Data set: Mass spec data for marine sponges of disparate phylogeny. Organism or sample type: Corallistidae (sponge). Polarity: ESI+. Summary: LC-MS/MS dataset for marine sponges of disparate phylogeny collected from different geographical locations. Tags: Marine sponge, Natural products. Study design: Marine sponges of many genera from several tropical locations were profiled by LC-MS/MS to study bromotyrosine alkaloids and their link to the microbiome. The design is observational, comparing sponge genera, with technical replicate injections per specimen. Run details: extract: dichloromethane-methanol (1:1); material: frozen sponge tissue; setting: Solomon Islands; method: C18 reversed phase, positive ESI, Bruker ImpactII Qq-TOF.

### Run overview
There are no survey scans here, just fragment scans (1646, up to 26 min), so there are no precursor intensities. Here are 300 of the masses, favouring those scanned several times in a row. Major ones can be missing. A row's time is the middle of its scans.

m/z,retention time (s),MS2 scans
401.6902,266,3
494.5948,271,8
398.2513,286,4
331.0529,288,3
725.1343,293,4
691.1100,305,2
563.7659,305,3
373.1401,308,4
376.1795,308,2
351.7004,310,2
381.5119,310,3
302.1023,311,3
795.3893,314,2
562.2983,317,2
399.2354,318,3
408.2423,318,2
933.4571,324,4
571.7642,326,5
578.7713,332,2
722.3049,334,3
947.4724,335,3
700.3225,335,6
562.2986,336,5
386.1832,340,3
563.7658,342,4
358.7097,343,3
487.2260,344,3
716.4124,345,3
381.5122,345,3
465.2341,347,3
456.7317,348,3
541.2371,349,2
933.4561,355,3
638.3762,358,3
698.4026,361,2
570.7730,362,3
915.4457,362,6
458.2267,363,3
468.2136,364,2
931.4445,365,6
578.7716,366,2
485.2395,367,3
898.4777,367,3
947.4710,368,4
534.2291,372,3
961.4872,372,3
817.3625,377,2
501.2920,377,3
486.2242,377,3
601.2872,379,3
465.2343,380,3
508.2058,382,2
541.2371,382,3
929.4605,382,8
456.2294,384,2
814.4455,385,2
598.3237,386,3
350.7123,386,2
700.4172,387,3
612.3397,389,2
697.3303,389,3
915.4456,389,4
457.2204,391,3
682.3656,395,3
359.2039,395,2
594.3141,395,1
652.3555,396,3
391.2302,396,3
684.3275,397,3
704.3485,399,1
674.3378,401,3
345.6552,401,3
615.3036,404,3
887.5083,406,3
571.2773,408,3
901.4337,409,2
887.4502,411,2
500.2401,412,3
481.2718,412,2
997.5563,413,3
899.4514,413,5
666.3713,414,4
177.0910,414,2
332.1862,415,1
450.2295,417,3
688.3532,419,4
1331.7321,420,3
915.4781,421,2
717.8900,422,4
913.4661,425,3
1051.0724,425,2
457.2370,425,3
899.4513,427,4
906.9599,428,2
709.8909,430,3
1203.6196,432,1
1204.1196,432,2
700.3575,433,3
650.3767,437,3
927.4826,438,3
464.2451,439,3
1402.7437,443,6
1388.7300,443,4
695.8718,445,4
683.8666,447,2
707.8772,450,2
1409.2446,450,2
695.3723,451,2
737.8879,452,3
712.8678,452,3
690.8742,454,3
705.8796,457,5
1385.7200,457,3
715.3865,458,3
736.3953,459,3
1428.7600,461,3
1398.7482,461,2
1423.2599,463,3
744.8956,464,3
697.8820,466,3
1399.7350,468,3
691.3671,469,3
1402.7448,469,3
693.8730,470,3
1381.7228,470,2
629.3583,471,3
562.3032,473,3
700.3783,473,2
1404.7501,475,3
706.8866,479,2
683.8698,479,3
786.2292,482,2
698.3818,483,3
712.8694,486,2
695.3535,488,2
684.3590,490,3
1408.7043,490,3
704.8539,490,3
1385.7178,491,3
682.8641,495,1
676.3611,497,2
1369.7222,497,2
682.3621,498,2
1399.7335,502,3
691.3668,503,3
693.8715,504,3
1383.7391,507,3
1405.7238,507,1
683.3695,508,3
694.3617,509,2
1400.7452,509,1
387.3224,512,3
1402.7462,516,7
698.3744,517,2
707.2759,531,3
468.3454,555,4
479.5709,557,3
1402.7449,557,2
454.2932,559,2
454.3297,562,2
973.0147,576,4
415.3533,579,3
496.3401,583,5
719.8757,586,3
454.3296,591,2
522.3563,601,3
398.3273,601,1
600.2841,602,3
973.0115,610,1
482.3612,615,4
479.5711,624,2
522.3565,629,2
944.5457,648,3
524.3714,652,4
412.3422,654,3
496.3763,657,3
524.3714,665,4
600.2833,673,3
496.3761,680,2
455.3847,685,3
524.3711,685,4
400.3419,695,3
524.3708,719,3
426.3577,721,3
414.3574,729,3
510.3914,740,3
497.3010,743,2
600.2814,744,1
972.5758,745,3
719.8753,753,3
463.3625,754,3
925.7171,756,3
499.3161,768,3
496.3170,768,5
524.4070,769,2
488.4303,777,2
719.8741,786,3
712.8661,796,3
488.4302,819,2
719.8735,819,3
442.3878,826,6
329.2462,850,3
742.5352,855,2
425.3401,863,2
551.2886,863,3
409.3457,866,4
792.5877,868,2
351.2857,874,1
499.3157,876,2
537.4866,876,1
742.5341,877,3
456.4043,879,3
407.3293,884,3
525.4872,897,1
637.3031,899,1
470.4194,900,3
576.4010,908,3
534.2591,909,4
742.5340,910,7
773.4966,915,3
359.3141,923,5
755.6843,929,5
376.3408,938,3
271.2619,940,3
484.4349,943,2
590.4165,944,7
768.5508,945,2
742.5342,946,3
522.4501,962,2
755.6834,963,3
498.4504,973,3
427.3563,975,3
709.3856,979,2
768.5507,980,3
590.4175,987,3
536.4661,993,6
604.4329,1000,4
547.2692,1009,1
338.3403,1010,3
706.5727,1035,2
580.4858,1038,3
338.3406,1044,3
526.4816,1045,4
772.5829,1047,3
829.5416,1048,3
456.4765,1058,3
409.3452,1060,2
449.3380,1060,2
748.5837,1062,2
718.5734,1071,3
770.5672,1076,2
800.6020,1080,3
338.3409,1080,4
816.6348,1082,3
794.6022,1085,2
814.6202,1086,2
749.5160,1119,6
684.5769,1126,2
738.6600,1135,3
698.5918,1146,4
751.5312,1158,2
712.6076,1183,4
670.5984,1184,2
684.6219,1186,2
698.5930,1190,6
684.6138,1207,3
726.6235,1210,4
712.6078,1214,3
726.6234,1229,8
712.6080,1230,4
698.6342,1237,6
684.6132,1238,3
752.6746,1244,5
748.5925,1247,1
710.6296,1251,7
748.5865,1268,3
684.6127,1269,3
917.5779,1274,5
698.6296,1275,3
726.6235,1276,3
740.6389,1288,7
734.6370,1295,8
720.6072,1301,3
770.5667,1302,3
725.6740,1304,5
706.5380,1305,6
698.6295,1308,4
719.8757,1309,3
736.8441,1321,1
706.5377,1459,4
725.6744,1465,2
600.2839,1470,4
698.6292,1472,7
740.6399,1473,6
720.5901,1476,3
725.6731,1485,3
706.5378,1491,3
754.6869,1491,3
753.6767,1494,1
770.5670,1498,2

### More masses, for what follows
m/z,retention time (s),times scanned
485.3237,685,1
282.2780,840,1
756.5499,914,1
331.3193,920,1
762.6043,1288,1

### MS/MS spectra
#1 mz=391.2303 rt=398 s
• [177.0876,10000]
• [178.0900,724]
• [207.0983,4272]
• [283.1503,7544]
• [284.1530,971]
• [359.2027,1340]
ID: Hexa(methoxymethyl)melamine, C15H30N6O6, [M+H]+, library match (level 2). SMILES COCN(COC)c1nc(N(COC)COC)nc(N(COC)COC)n1. (Organic nitrogen compounds / Organonitrogen compounds).
Fragment ions:
- 359.2027 = C14H27N6O5+

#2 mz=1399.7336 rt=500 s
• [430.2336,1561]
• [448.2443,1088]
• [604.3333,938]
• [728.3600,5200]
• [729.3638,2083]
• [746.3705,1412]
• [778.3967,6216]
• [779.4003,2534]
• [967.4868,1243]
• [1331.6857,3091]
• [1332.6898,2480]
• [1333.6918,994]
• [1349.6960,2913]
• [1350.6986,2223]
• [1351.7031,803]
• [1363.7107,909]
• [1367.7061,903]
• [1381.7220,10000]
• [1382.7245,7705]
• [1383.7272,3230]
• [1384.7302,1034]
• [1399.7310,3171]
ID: Level 2: papuamide C | C66H102N12O21 | [M+H]+ | CC=C(NC(=O)C(NC(=O)CNC(=O)C(C)(O)C(O)C=CC(C)=CC(C)CC)C(C)O)C(=O)NC(C(=O)NC1C(=O)NC(COC)C(=O)NCC(=O)NC(C)C(=O)N(C)C(C(C)O)C(=O)NC(C(OC)c2ccc(O)cc2)C(=O)N2CCCCC2C(=O)OC1C(C)C)C(C)C(C)C(N)=O. (Peptidomimetics).
Fragment ions:
- 1349.6960 = C65H97N12O19+
- 1363.7107 = C66H99N12O19+
- 1367.7061 = C65H99N12O20+
- 1381.7220 = C66H101N12O20+
- 1399.7310 = precursor

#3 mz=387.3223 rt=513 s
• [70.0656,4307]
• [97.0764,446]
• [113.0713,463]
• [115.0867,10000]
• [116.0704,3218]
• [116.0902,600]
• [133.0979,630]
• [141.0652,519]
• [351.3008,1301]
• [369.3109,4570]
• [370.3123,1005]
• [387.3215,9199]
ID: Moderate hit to 3-hydroxyhexadecanoyl ornithine, CCCCCCCCCCCCCC(O)CC(=O)NC(CCCN)C(=O)O; C21H42N2O4 as [M+H]+. The formula is firmer than the structure. Could also be (3-hydroxypentadecanoyl)lysine.
Fragment ions:
- 70.0656 = C4H8N+
- 113.0713 = C5H9N2O+
- 115.0867 = C5H11N2O+
- 116.0704 = C5H10NO2+
- 133.0979 = C5H13N2O2+
- 351.3008 = C21H39N2O2+
- 369.3109 = C21H41N2O3+
- 387.3215 = precursor

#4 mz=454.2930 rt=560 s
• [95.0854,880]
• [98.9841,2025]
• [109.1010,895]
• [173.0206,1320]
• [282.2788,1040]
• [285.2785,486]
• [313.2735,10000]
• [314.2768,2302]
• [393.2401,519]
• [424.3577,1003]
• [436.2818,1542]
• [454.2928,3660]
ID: Level 3: LPE 16:0 | C21H44NO7P | [M+H]+. The spectrum gives chain length, not branching or attachment site.
Fragment ions:
- 95.0854 = C7H11+
- 98.9841 = H4O4P+
- 109.1010 = C8H13+
- 282.2788 = C18H36NO+
- 285.2785 = C18H37O2+
- 313.2735 = C19H37O3+
- 393.2401 = C19H38O6P+
- 436.2818 = C21H43NO6P+
- 454.2928 = precursor

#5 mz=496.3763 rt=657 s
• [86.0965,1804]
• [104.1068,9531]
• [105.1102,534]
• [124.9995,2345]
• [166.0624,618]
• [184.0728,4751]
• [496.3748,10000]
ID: Probably LPC O-17:0, C25H54NO6P, as [M+H]+. Estimated probability 0.79.
Fragment ions:
- 86.0965 = C5H12N+
- 104.1068 = C5H14NO+
- 124.9995 = C2H6O4P+
- 166.0624 = C5H13NO3P+
- 496.3748 = precursor

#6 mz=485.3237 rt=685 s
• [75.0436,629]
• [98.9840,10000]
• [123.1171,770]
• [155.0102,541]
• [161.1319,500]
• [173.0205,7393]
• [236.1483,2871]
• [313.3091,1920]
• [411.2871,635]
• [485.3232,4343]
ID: A weak lead: LPG O-17:0, C23H49O8P, [M+H]+. Estimated probability 0.60.
Fragment ions:
- 75.0436 = C3H7O2+
- 98.9840 = H4O4P+
- 123.1171 = C9H15+
- 161.1319 = C12H17+
- 173.0205 = C3H10O6P+
- 313.3091 = C20H41O2+
- 411.2871 = C20H44O6P+
- 485.3232 = precursor

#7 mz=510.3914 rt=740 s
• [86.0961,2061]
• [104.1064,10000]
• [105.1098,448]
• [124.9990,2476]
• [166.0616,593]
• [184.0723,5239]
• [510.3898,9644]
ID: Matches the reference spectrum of LPC O-18:0: C26H56NO6P, ion [M+H]+. Compound class: ether lysophosphatidylcholine.
Fragment ions:
- 86.0961 = C5H12N+
- 104.1064 = C5H14NO+
- 124.9990 = C2H6O4P+
- 166.0616 = C5H13NO3P+
- 184.0723 = C5H15NO4P+
- 510.3898 = precursor

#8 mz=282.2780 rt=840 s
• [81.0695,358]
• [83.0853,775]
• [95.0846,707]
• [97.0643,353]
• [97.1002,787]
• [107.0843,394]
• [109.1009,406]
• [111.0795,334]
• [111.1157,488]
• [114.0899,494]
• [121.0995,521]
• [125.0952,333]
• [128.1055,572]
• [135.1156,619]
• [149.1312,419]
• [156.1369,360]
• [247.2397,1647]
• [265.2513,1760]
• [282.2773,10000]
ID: Level 3: C18H35NO | [M+H]+ | FA 18:1 amide or isomer. (fatty acid amide).
Fragment ions:
- 83.0853 = C6H11+
- 95.0846 = C7H11+
- 97.1002 = C7H13+
- 111.1157 = C8H15+
- 114.0899 = C6H12NO+
- 135.1156 = C10H15+
- 149.1312 = C11H17+
- 247.2397 = C18H31+
- 265.2513 = C18H33O+
- 282.2773 = precursor

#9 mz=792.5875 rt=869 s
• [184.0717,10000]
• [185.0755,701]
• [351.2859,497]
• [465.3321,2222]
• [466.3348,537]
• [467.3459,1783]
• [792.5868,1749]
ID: Lipid: PC O-38:6 (C46H82NO7P, [M+H]+). Sum composition; the individual chains are not resolved.
Fragment ions:
- 184.0717 = C5H15NO4P+
- 351.2859 = C22H39O3+
- 465.3321 = C24H50O6P+
- 792.5868 = precursor

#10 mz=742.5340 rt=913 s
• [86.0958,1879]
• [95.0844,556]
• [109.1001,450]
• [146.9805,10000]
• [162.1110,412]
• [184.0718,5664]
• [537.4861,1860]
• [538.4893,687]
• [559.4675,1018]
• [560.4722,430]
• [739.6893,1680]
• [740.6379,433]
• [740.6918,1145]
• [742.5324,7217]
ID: Probably PC 31:0, C39H78NO8P, as [M+Na]+. Estimated probability 0.78.
Fragment ions:
- 86.0958 = C5H12N+
- 95.0844 = C7H11+
- 109.1001 = C8H13+
- 146.9805 = C2H5NaO4P+
- 162.1110 = C7H16NO3+
- 742.5324 = precursor

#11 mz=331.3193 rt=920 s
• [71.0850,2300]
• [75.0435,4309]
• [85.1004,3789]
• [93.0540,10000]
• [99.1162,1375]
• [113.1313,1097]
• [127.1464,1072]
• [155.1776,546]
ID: Probably MG O-17:0, C20H42O3, as [M+H]+. Estimated probability 0.73.
Fragment ions:
- 71.0850 = C5H11+
- 75.0435 = C3H7O2+
- 85.1004 = C6H13+
- 93.0540 = C3H9O3+
- 99.1162 = C7H15+
- 113.1313 = C8H17+
- 127.1464 = C9H19+
- 155.1776 = C11H23+

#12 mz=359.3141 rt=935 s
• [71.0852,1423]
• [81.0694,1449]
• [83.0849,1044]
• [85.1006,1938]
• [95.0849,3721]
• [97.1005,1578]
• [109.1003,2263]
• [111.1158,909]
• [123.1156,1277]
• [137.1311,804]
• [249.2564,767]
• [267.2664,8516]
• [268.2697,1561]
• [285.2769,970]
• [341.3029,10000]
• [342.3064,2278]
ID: C21H42O4, [M+H]+: MG 18:0 or an isomer (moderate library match). Class: monoacylglycerol.
Fragment ions:
- 71.0852 = C5H11+
- 81.0694 = C6H9+
- 83.0849 = C6H11+
- 85.1006 = C6H13+
- 95.0849 = C7H11+
- 97.1005 = C7H13+
- 109.1003 = C8H13+
- 111.1158 = C8H15+
- 123.1156 = C9H15+
- 137.1311 = C10H17+
- 249.2564 = C18H33+
- 267.2664 = C18H35O+
- 285.2769 = C18H37O2+
- 341.3029 = C21H41O3+

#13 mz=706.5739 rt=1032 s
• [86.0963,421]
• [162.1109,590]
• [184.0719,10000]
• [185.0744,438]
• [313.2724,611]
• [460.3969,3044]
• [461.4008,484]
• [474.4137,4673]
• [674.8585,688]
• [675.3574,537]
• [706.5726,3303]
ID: ether phosphatidylcholine; PC O-31:0; C39H80NO7P; [M+H]+. Sum composition; the individual chains are not resolved.
Fragment ions:
- 86.0963 = C5H12N+
- 162.1109 = C7H16NO3+
- 184.0719 = C5H15NO4P+
- 313.2724 = C19H37O3+
- 706.5726 = precursor

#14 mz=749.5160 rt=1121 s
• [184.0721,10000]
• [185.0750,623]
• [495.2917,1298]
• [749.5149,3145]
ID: A weak lead: SM 37:7;O3, C42H73N2O7P, [M+H]+. Estimated probability 0.60.
Fragment ions:
- 184.0721 = C5H15NO4P+
- 495.2917 = C26H44N2O5P+
- 749.5149 = precursor

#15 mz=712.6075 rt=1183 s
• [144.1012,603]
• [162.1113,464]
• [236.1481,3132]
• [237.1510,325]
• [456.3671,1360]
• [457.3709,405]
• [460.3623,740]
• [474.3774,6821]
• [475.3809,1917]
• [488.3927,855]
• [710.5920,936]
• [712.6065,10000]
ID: DGTS 32:0, C42H81NO7, [M+H]+; DGTS or DGTA betaine lipid by its class-specific fragments.
Fragment ions:
- 144.1012 = C7H14NO2+
- 162.1113 = C7H16NO3+
- 236.1481 = C10H22NO5+
- 456.3671 = C26H50NO5+
- 460.3623 = C25H50NO6+
- 474.3774 = C26H52NO6+
- 488.3927 = C27H54NO6+
- 712.6065 = precursor

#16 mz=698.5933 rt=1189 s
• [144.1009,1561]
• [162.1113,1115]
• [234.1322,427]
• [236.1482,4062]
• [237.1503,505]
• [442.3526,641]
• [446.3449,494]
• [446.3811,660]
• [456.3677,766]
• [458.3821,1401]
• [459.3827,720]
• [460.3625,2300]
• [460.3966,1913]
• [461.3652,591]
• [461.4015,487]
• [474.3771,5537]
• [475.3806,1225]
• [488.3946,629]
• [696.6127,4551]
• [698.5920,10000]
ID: DGTS 31:0, C41H79NO7, [M+H]+; DGTS or DGTA betaine lipid by its class-specific fragments.
Fragment ions:
- 144.1009 = C7H14NO2+
- 162.1113 = C7H16NO3+
- 234.1322 = C10H20NO5+
- 236.1482 = C10H22NO5+
- 442.3526 = C25H48NO5+
- 446.3449 = C24H48NO6+
- 446.3811 = C25H52NO5+
- 456.3677 = C26H50NO5+
- 458.3821 = C26H52NO5+
- 460.3625 = C25H50NO6+
- 460.3966 = C26H54NO5+
- 474.3771 = C26H52NO6+
- 488.3946 = C27H54NO6+
- 698.5920 = precursor

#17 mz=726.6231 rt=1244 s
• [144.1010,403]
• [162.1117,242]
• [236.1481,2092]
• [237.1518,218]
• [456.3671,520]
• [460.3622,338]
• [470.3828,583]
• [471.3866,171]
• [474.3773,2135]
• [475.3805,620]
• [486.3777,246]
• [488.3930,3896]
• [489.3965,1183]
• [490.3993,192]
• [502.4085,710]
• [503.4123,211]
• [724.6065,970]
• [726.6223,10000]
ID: Fragments are those of a DGTS or DGTA betaine lipid. Mass fits DGTS 33:0, C43H83NO7, as [M+H]+. Only the total of carbons and double bonds is known.
Fragment ions:
- 144.1010 = C7H14NO2+
- 162.1117 = C7H16NO3+
- 236.1481 = C10H22NO5+
- 456.3671 = C26H50NO5+
- 460.3622 = C25H50NO6+
- 470.3828 = C27H52NO5+
- 474.3773 = C26H52NO6+
- 486.3777 = C27H52NO6+
- 488.3930 = C27H54NO6+
- 502.4085 = C28H56NO6+
- 726.6223 = precursor

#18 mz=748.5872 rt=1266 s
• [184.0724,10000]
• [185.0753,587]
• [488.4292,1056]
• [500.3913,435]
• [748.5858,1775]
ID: Probably PC 33:0, C41H82NO8P, as [M+H]+. Estimated probability 0.72.
Fragment ions:
- 184.0724 = C5H15NO4P+
- 488.4292 = C28H58NO5+
- 748.5858 = precursor

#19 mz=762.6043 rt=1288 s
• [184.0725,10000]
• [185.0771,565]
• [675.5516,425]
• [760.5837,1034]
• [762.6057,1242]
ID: Lipid PC 34:0 (C42H84NO8P, [M+H]+); chains and positions are not fixed. Estimated probability 0.91.
Fragment ions:
- 184.0725 = C5H15NO4P+

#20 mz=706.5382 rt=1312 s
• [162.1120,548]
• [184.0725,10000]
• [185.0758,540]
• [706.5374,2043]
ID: PC 30:0, C38H76NO8P, [M+H]+; phosphatidylcholine by its class-specific fragments.
Fragment ions:
- 162.1120 = C7H16NO3+
- 184.0725 = C5H15NO4P+
- 706.5374 = precursor

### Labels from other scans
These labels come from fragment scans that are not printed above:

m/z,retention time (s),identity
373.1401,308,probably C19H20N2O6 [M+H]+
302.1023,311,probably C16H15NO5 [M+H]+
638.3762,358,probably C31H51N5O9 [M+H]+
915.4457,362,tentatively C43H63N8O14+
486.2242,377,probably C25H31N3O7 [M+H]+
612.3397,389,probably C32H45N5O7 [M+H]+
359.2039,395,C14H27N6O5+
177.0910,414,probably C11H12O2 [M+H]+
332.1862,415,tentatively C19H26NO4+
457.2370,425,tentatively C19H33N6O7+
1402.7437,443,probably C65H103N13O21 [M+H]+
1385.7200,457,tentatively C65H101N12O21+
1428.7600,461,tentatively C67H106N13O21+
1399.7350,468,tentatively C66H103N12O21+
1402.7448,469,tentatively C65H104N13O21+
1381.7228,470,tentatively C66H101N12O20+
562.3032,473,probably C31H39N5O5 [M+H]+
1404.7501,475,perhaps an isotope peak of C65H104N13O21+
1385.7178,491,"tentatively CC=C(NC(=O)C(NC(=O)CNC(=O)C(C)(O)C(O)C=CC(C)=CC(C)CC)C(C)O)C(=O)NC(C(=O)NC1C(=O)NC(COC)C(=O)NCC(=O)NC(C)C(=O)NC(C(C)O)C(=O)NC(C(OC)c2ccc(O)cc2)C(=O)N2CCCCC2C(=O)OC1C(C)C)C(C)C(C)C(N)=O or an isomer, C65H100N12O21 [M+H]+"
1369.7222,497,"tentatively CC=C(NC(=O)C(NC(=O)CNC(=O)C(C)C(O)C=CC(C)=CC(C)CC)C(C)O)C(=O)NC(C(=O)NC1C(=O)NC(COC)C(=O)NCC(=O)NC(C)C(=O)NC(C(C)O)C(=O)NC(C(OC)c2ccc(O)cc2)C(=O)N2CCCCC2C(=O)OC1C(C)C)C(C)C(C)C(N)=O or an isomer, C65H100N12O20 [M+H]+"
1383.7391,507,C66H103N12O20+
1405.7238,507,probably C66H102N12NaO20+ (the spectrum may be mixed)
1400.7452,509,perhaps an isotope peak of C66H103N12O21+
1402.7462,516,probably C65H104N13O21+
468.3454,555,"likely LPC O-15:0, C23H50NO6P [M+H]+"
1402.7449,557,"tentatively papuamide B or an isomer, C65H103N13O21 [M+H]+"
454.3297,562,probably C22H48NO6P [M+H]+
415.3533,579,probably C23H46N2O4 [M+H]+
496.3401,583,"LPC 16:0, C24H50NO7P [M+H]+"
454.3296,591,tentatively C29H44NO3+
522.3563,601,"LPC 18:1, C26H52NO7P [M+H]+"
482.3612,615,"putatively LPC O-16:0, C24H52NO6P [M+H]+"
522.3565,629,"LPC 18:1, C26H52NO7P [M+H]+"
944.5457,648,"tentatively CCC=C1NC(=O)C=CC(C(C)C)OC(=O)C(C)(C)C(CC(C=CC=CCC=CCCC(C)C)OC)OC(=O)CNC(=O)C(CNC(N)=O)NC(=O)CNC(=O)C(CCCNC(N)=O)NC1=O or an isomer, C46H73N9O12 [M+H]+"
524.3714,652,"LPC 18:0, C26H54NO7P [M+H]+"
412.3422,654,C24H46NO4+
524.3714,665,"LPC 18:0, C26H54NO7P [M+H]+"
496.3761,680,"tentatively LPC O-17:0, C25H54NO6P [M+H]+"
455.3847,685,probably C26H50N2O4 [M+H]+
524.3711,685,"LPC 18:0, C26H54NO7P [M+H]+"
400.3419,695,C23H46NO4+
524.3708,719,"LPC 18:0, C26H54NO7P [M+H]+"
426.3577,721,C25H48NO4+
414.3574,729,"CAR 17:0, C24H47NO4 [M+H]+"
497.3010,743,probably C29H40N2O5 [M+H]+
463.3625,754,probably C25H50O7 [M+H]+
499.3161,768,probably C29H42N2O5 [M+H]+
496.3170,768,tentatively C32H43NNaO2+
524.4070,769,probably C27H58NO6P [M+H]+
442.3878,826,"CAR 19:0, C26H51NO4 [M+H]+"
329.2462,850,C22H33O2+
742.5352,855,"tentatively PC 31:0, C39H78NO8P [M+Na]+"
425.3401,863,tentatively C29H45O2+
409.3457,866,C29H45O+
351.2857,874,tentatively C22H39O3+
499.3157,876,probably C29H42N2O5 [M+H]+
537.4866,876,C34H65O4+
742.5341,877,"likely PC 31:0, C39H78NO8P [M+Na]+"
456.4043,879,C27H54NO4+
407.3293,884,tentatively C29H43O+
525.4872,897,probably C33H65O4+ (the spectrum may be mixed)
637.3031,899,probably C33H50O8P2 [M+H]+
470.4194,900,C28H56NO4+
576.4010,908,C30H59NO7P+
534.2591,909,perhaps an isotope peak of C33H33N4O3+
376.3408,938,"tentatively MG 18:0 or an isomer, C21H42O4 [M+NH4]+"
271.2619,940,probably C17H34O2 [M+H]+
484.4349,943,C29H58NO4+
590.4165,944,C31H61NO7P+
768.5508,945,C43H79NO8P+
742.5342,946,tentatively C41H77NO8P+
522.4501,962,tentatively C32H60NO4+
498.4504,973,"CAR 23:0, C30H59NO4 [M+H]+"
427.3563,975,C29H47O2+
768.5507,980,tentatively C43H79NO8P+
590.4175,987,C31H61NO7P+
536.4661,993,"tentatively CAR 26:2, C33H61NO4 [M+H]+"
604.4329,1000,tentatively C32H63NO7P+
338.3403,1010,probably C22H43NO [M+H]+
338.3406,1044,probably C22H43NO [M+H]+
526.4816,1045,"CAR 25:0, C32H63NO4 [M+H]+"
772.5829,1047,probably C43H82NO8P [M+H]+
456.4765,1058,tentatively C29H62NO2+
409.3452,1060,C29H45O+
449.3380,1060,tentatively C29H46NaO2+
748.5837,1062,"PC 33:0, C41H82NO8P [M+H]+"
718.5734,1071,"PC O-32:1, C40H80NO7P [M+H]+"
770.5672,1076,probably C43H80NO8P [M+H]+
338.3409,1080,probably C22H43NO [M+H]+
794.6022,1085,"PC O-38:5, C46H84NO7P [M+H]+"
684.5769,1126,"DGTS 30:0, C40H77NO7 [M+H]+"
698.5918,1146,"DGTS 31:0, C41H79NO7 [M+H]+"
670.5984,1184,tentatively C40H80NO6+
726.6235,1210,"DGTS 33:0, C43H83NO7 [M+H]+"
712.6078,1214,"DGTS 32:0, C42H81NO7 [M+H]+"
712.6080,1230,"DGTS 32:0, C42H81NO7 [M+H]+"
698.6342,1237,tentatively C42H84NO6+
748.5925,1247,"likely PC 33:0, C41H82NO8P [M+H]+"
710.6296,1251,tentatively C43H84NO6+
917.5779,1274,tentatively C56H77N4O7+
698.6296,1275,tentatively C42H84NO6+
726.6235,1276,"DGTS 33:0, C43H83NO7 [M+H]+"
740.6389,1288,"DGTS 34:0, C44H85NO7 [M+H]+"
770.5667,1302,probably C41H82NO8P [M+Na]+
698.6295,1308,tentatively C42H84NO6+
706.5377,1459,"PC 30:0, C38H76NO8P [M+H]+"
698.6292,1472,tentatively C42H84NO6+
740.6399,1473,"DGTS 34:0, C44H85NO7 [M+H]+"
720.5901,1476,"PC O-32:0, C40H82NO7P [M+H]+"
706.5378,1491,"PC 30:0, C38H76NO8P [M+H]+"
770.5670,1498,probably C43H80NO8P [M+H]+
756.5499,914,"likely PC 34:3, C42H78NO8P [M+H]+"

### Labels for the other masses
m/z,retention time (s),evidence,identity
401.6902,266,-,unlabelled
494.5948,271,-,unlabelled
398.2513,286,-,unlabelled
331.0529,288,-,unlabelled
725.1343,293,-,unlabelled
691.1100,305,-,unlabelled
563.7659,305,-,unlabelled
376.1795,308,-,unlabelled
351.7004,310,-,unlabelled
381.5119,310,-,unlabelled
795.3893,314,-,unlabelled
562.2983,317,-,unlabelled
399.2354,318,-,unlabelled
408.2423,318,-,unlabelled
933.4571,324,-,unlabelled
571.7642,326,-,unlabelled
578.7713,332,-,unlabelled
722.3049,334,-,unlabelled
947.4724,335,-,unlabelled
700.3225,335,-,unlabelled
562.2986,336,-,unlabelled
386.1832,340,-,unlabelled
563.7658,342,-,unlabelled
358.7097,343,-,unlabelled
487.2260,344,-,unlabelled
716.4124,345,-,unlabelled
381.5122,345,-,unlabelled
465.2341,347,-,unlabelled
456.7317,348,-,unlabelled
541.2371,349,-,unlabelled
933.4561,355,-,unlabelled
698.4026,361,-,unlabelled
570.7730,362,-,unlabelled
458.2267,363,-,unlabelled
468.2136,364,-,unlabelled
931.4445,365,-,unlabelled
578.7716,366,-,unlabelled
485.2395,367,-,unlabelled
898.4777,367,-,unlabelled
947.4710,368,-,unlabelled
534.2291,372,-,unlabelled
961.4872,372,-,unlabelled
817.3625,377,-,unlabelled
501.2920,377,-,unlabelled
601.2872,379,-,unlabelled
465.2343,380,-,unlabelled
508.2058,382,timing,probably [M+Na]+ of the molecule that gives 486.2242 (C25H31N3O7)
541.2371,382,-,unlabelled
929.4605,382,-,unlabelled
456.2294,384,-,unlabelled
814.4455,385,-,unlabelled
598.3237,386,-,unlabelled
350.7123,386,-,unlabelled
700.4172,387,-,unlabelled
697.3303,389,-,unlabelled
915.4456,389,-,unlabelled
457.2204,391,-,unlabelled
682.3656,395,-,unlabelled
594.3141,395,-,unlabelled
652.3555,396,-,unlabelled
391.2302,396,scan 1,"putatively Hexa(methoxymethyl)melamine, C15H30N6O6 [M+H]+, usually a lab contaminant"
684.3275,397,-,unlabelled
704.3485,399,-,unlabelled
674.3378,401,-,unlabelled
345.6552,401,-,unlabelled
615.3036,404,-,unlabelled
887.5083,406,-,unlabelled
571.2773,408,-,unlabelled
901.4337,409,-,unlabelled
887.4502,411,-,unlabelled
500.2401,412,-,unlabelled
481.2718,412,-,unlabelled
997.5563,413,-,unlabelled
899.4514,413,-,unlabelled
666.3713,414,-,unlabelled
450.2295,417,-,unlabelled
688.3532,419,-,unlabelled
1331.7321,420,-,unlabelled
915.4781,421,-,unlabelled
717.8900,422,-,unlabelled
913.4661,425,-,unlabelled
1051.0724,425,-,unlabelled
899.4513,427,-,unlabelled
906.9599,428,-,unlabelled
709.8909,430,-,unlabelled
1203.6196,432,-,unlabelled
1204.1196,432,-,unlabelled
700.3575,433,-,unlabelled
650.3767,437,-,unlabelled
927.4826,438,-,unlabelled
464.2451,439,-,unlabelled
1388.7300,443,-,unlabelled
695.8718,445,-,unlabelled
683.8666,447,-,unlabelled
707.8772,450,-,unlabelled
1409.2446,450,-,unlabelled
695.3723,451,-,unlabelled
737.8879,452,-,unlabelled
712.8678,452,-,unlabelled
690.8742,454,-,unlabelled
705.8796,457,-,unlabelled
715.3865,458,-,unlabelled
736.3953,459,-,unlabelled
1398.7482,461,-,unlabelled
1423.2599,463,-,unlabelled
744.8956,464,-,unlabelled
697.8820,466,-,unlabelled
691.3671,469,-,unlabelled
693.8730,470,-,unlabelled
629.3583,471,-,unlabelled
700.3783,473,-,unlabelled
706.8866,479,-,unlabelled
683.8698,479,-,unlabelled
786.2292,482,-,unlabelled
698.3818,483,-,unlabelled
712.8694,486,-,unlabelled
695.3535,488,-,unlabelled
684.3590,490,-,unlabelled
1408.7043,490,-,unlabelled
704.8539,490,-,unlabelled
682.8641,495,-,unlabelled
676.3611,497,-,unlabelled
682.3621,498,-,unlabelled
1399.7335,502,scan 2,"putatively papuamide C, C66H102N12O21 [M+H]+"
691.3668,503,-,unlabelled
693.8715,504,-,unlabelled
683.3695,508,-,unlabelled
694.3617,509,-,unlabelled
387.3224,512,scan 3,"tentatively 3-hydroxyhexadecanoyl ornithine or an isomer, C21H42N2O4 [M+H]+"
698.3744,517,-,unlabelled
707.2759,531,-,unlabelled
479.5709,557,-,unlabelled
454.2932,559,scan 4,"LPE 16:0, C21H44NO7P [M+H]+"
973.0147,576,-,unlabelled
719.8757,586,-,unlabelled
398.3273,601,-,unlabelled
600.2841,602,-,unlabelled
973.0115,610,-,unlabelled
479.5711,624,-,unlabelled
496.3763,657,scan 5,"likely LPC O-17:0, C25H54NO6P [M+H]+"
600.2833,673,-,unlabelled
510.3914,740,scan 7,"putatively LPC O-18:0, C26H56NO6P [M+H]+"
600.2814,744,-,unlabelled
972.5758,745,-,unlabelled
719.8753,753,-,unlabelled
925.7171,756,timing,probably [2M+H]+ of the molecule that gives 463.3625 (C25H50O7)
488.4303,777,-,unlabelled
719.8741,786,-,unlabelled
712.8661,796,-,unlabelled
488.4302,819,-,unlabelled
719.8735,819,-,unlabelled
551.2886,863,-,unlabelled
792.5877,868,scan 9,"PC O-38:6, C46H82NO7P [M+H]+"
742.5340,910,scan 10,"likely PC 31:0, C39H78NO8P [M+Na]+"
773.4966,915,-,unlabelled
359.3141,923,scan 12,"tentatively MG 18:0 or an isomer, C21H42O4 [M+H]+"
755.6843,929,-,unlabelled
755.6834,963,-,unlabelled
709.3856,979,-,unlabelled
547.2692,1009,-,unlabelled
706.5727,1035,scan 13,"PC O-31:0, C39H80NO7P [M+H]+"
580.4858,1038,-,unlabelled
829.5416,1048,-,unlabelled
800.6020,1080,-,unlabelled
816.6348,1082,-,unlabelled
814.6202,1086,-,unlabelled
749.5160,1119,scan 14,"tentatively SM 37:7;O3, C42H73N2O7P [M+H]+"
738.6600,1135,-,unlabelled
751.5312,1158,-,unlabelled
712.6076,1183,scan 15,"DGTS 32:0, C42H81NO7 [M+H]+"
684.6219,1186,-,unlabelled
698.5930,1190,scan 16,"DGTS 31:0, C41H79NO7 [M+H]+"
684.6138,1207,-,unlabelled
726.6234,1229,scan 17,"DGTS 33:0, C43H83NO7 [M+H]+"
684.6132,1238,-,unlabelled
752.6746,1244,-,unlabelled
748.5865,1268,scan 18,"likely PC 33:0, C41H82NO8P [M+H]+"
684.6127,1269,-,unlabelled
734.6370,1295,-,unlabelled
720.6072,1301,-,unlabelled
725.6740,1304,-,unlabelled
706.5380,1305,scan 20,"PC 30:0, C38H76NO8P [M+H]+"
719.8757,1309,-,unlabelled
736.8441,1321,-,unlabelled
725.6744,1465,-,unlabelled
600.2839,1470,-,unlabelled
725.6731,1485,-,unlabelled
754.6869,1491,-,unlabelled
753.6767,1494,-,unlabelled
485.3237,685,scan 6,"tentatively LPG O-17:0, C23H49O8P [M+H]+"
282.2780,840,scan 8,"tentatively FA 18:1 amide or an isomer, C18H35NO [M+H]+, usually a lab contaminant"
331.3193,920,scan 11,"likely MG O-17:0, C20H42O3 [M+H]+"
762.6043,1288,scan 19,"PC 34:0, C42H84NO8P [M+H]+"

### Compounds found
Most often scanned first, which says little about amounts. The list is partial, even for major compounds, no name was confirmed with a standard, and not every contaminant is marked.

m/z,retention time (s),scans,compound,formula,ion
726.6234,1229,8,DGTS 33:0,C43H83NO7,[M+H]+
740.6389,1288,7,DGTS 34:0,C44H85NO7,[M+H]+
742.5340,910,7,likely PC 31:0,C39H78NO8P,[M+Na]+
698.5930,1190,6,DGTS 31:0,C41H79NO7,[M+H]+
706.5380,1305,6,PC 30:0,C38H76NO8P,[M+H]+
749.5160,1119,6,tentatively SM 37:7;O3,C42H73N2O7P,[M+H]+
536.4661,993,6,tentatively CAR 26:2,C33H61NO4,[M+H]+
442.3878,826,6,CAR 19:0,C26H51NO4,[M+H]+
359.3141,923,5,tentatively MG 18:0 or an isomer,C21H42O4,[M+H]+
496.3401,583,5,LPC 16:0,C24H50NO7P,[M+H]+
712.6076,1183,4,DGTS 32:0,C42H81NO7,[M+H]+
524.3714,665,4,LPC 18:0,C26H54NO7P,[M+H]+
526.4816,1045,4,CAR 25:0,C32H63NO4,[M+H]+
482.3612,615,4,putatively LPC O-16:0,C24H52NO6P,[M+H]+
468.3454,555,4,likely LPC O-15:0,C23H50NO6P,[M+H]+
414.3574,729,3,CAR 17:0,C24H47NO4,[M+H]+
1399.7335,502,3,putatively papuamide C,C66H102N12O21,[M+H]+
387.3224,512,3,tentatively 3-hydroxyhexadecanoyl ornithine or an isomer,C21H42N2O4,[M+H]+
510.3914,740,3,putatively LPC O-18:0,C26H56NO6P,[M+H]+
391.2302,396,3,"putatively Hexa(methoxymethyl)melamine, usually a lab contaminant",C15H30N6O6,[M+H]+
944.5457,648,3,tentatively CCC=C1NC(=O)C=CC(C(C)C)OC(=O)C(C)(C)C(CC(C=CC=CCC=CCCC(C)C)OC)OC(=O)CNC(=O)C(CNC(N)=O)NC(=O)CNC(=O)C(CCCNC(N)=O)NC1=O or an isomer,C46H73N9O12,[M+H]+
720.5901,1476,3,PC O-32:0,C40H82NO7P,[M+H]+
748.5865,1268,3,likely PC 33:0,C41H82NO8P,[M+H]+
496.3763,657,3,likely LPC O-17:0,C25H54NO6P,[M+H]+
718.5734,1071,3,PC O-32:1,C40H80NO7P,[M+H]+
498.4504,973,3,CAR 23:0,C30H59NO4,[M+H]+
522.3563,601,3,LPC 18:1,C26H52NO7P,[M+H]+
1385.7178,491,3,tentatively CC=C(NC(=O)C(NC(=O)CNC(=O)C(C)(O)C(O)C=CC(C)=CC(C)CC)C(C)O)C(=O)NC(C(=O)NC1C(=O)NC(COC)C(=O)NCC(=O)NC(C)C(=O)NC(C(C)O)C(=O)NC(C(OC)c2ccc(O)cc2)C(=O)N2CCCCC2C(=O)OC1C(C)C)C(C)C(C)C(N)=O or an isomer,C65H100N12O21,[M+H]+
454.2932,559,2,LPE 16:0,C21H44NO7P,[M+H]+
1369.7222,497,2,tentatively CC=C(NC(=O)C(NC(=O)CNC(=O)C(C)C(O)C=CC(C)=CC(C)CC)C(C)O)C(=O)NC(C(=O)NC1C(=O)NC(COC)C(=O)NCC(=O)NC(C)C(=O)NC(C(C)O)C(=O)NC(C(OC)c2ccc(O)cc2)C(=O)N2CCCCC2C(=O)OC1C(C)C)C(C)C(C)C(N)=O or an isomer,C65H100N12O20,[M+H]+
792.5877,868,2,PC O-38:6,C46H82NO7P,[M+H]+
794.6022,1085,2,PC O-38:5,C46H84NO7P,[M+H]+
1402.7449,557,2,tentatively papuamide B or an isomer,C65H103N13O21,[M+H]+
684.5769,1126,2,DGTS 30:0,C40H77NO7,[M+H]+
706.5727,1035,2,PC O-31:0,C39H80NO7P,[M+H]+
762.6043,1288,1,PC 34:0,C42H84NO8P,[M+H]+
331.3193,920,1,likely MG O-17:0,C20H42O3,[M+H]+
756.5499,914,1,likely PC 34:3,C42H78NO8P,[M+H]+
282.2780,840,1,"tentatively FA 18:1 amide or an isomer, usually a lab contaminant",C18H35NO,[M+H]+
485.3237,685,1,tentatively LPG O-17:0,C23H49O8P,[M+H]+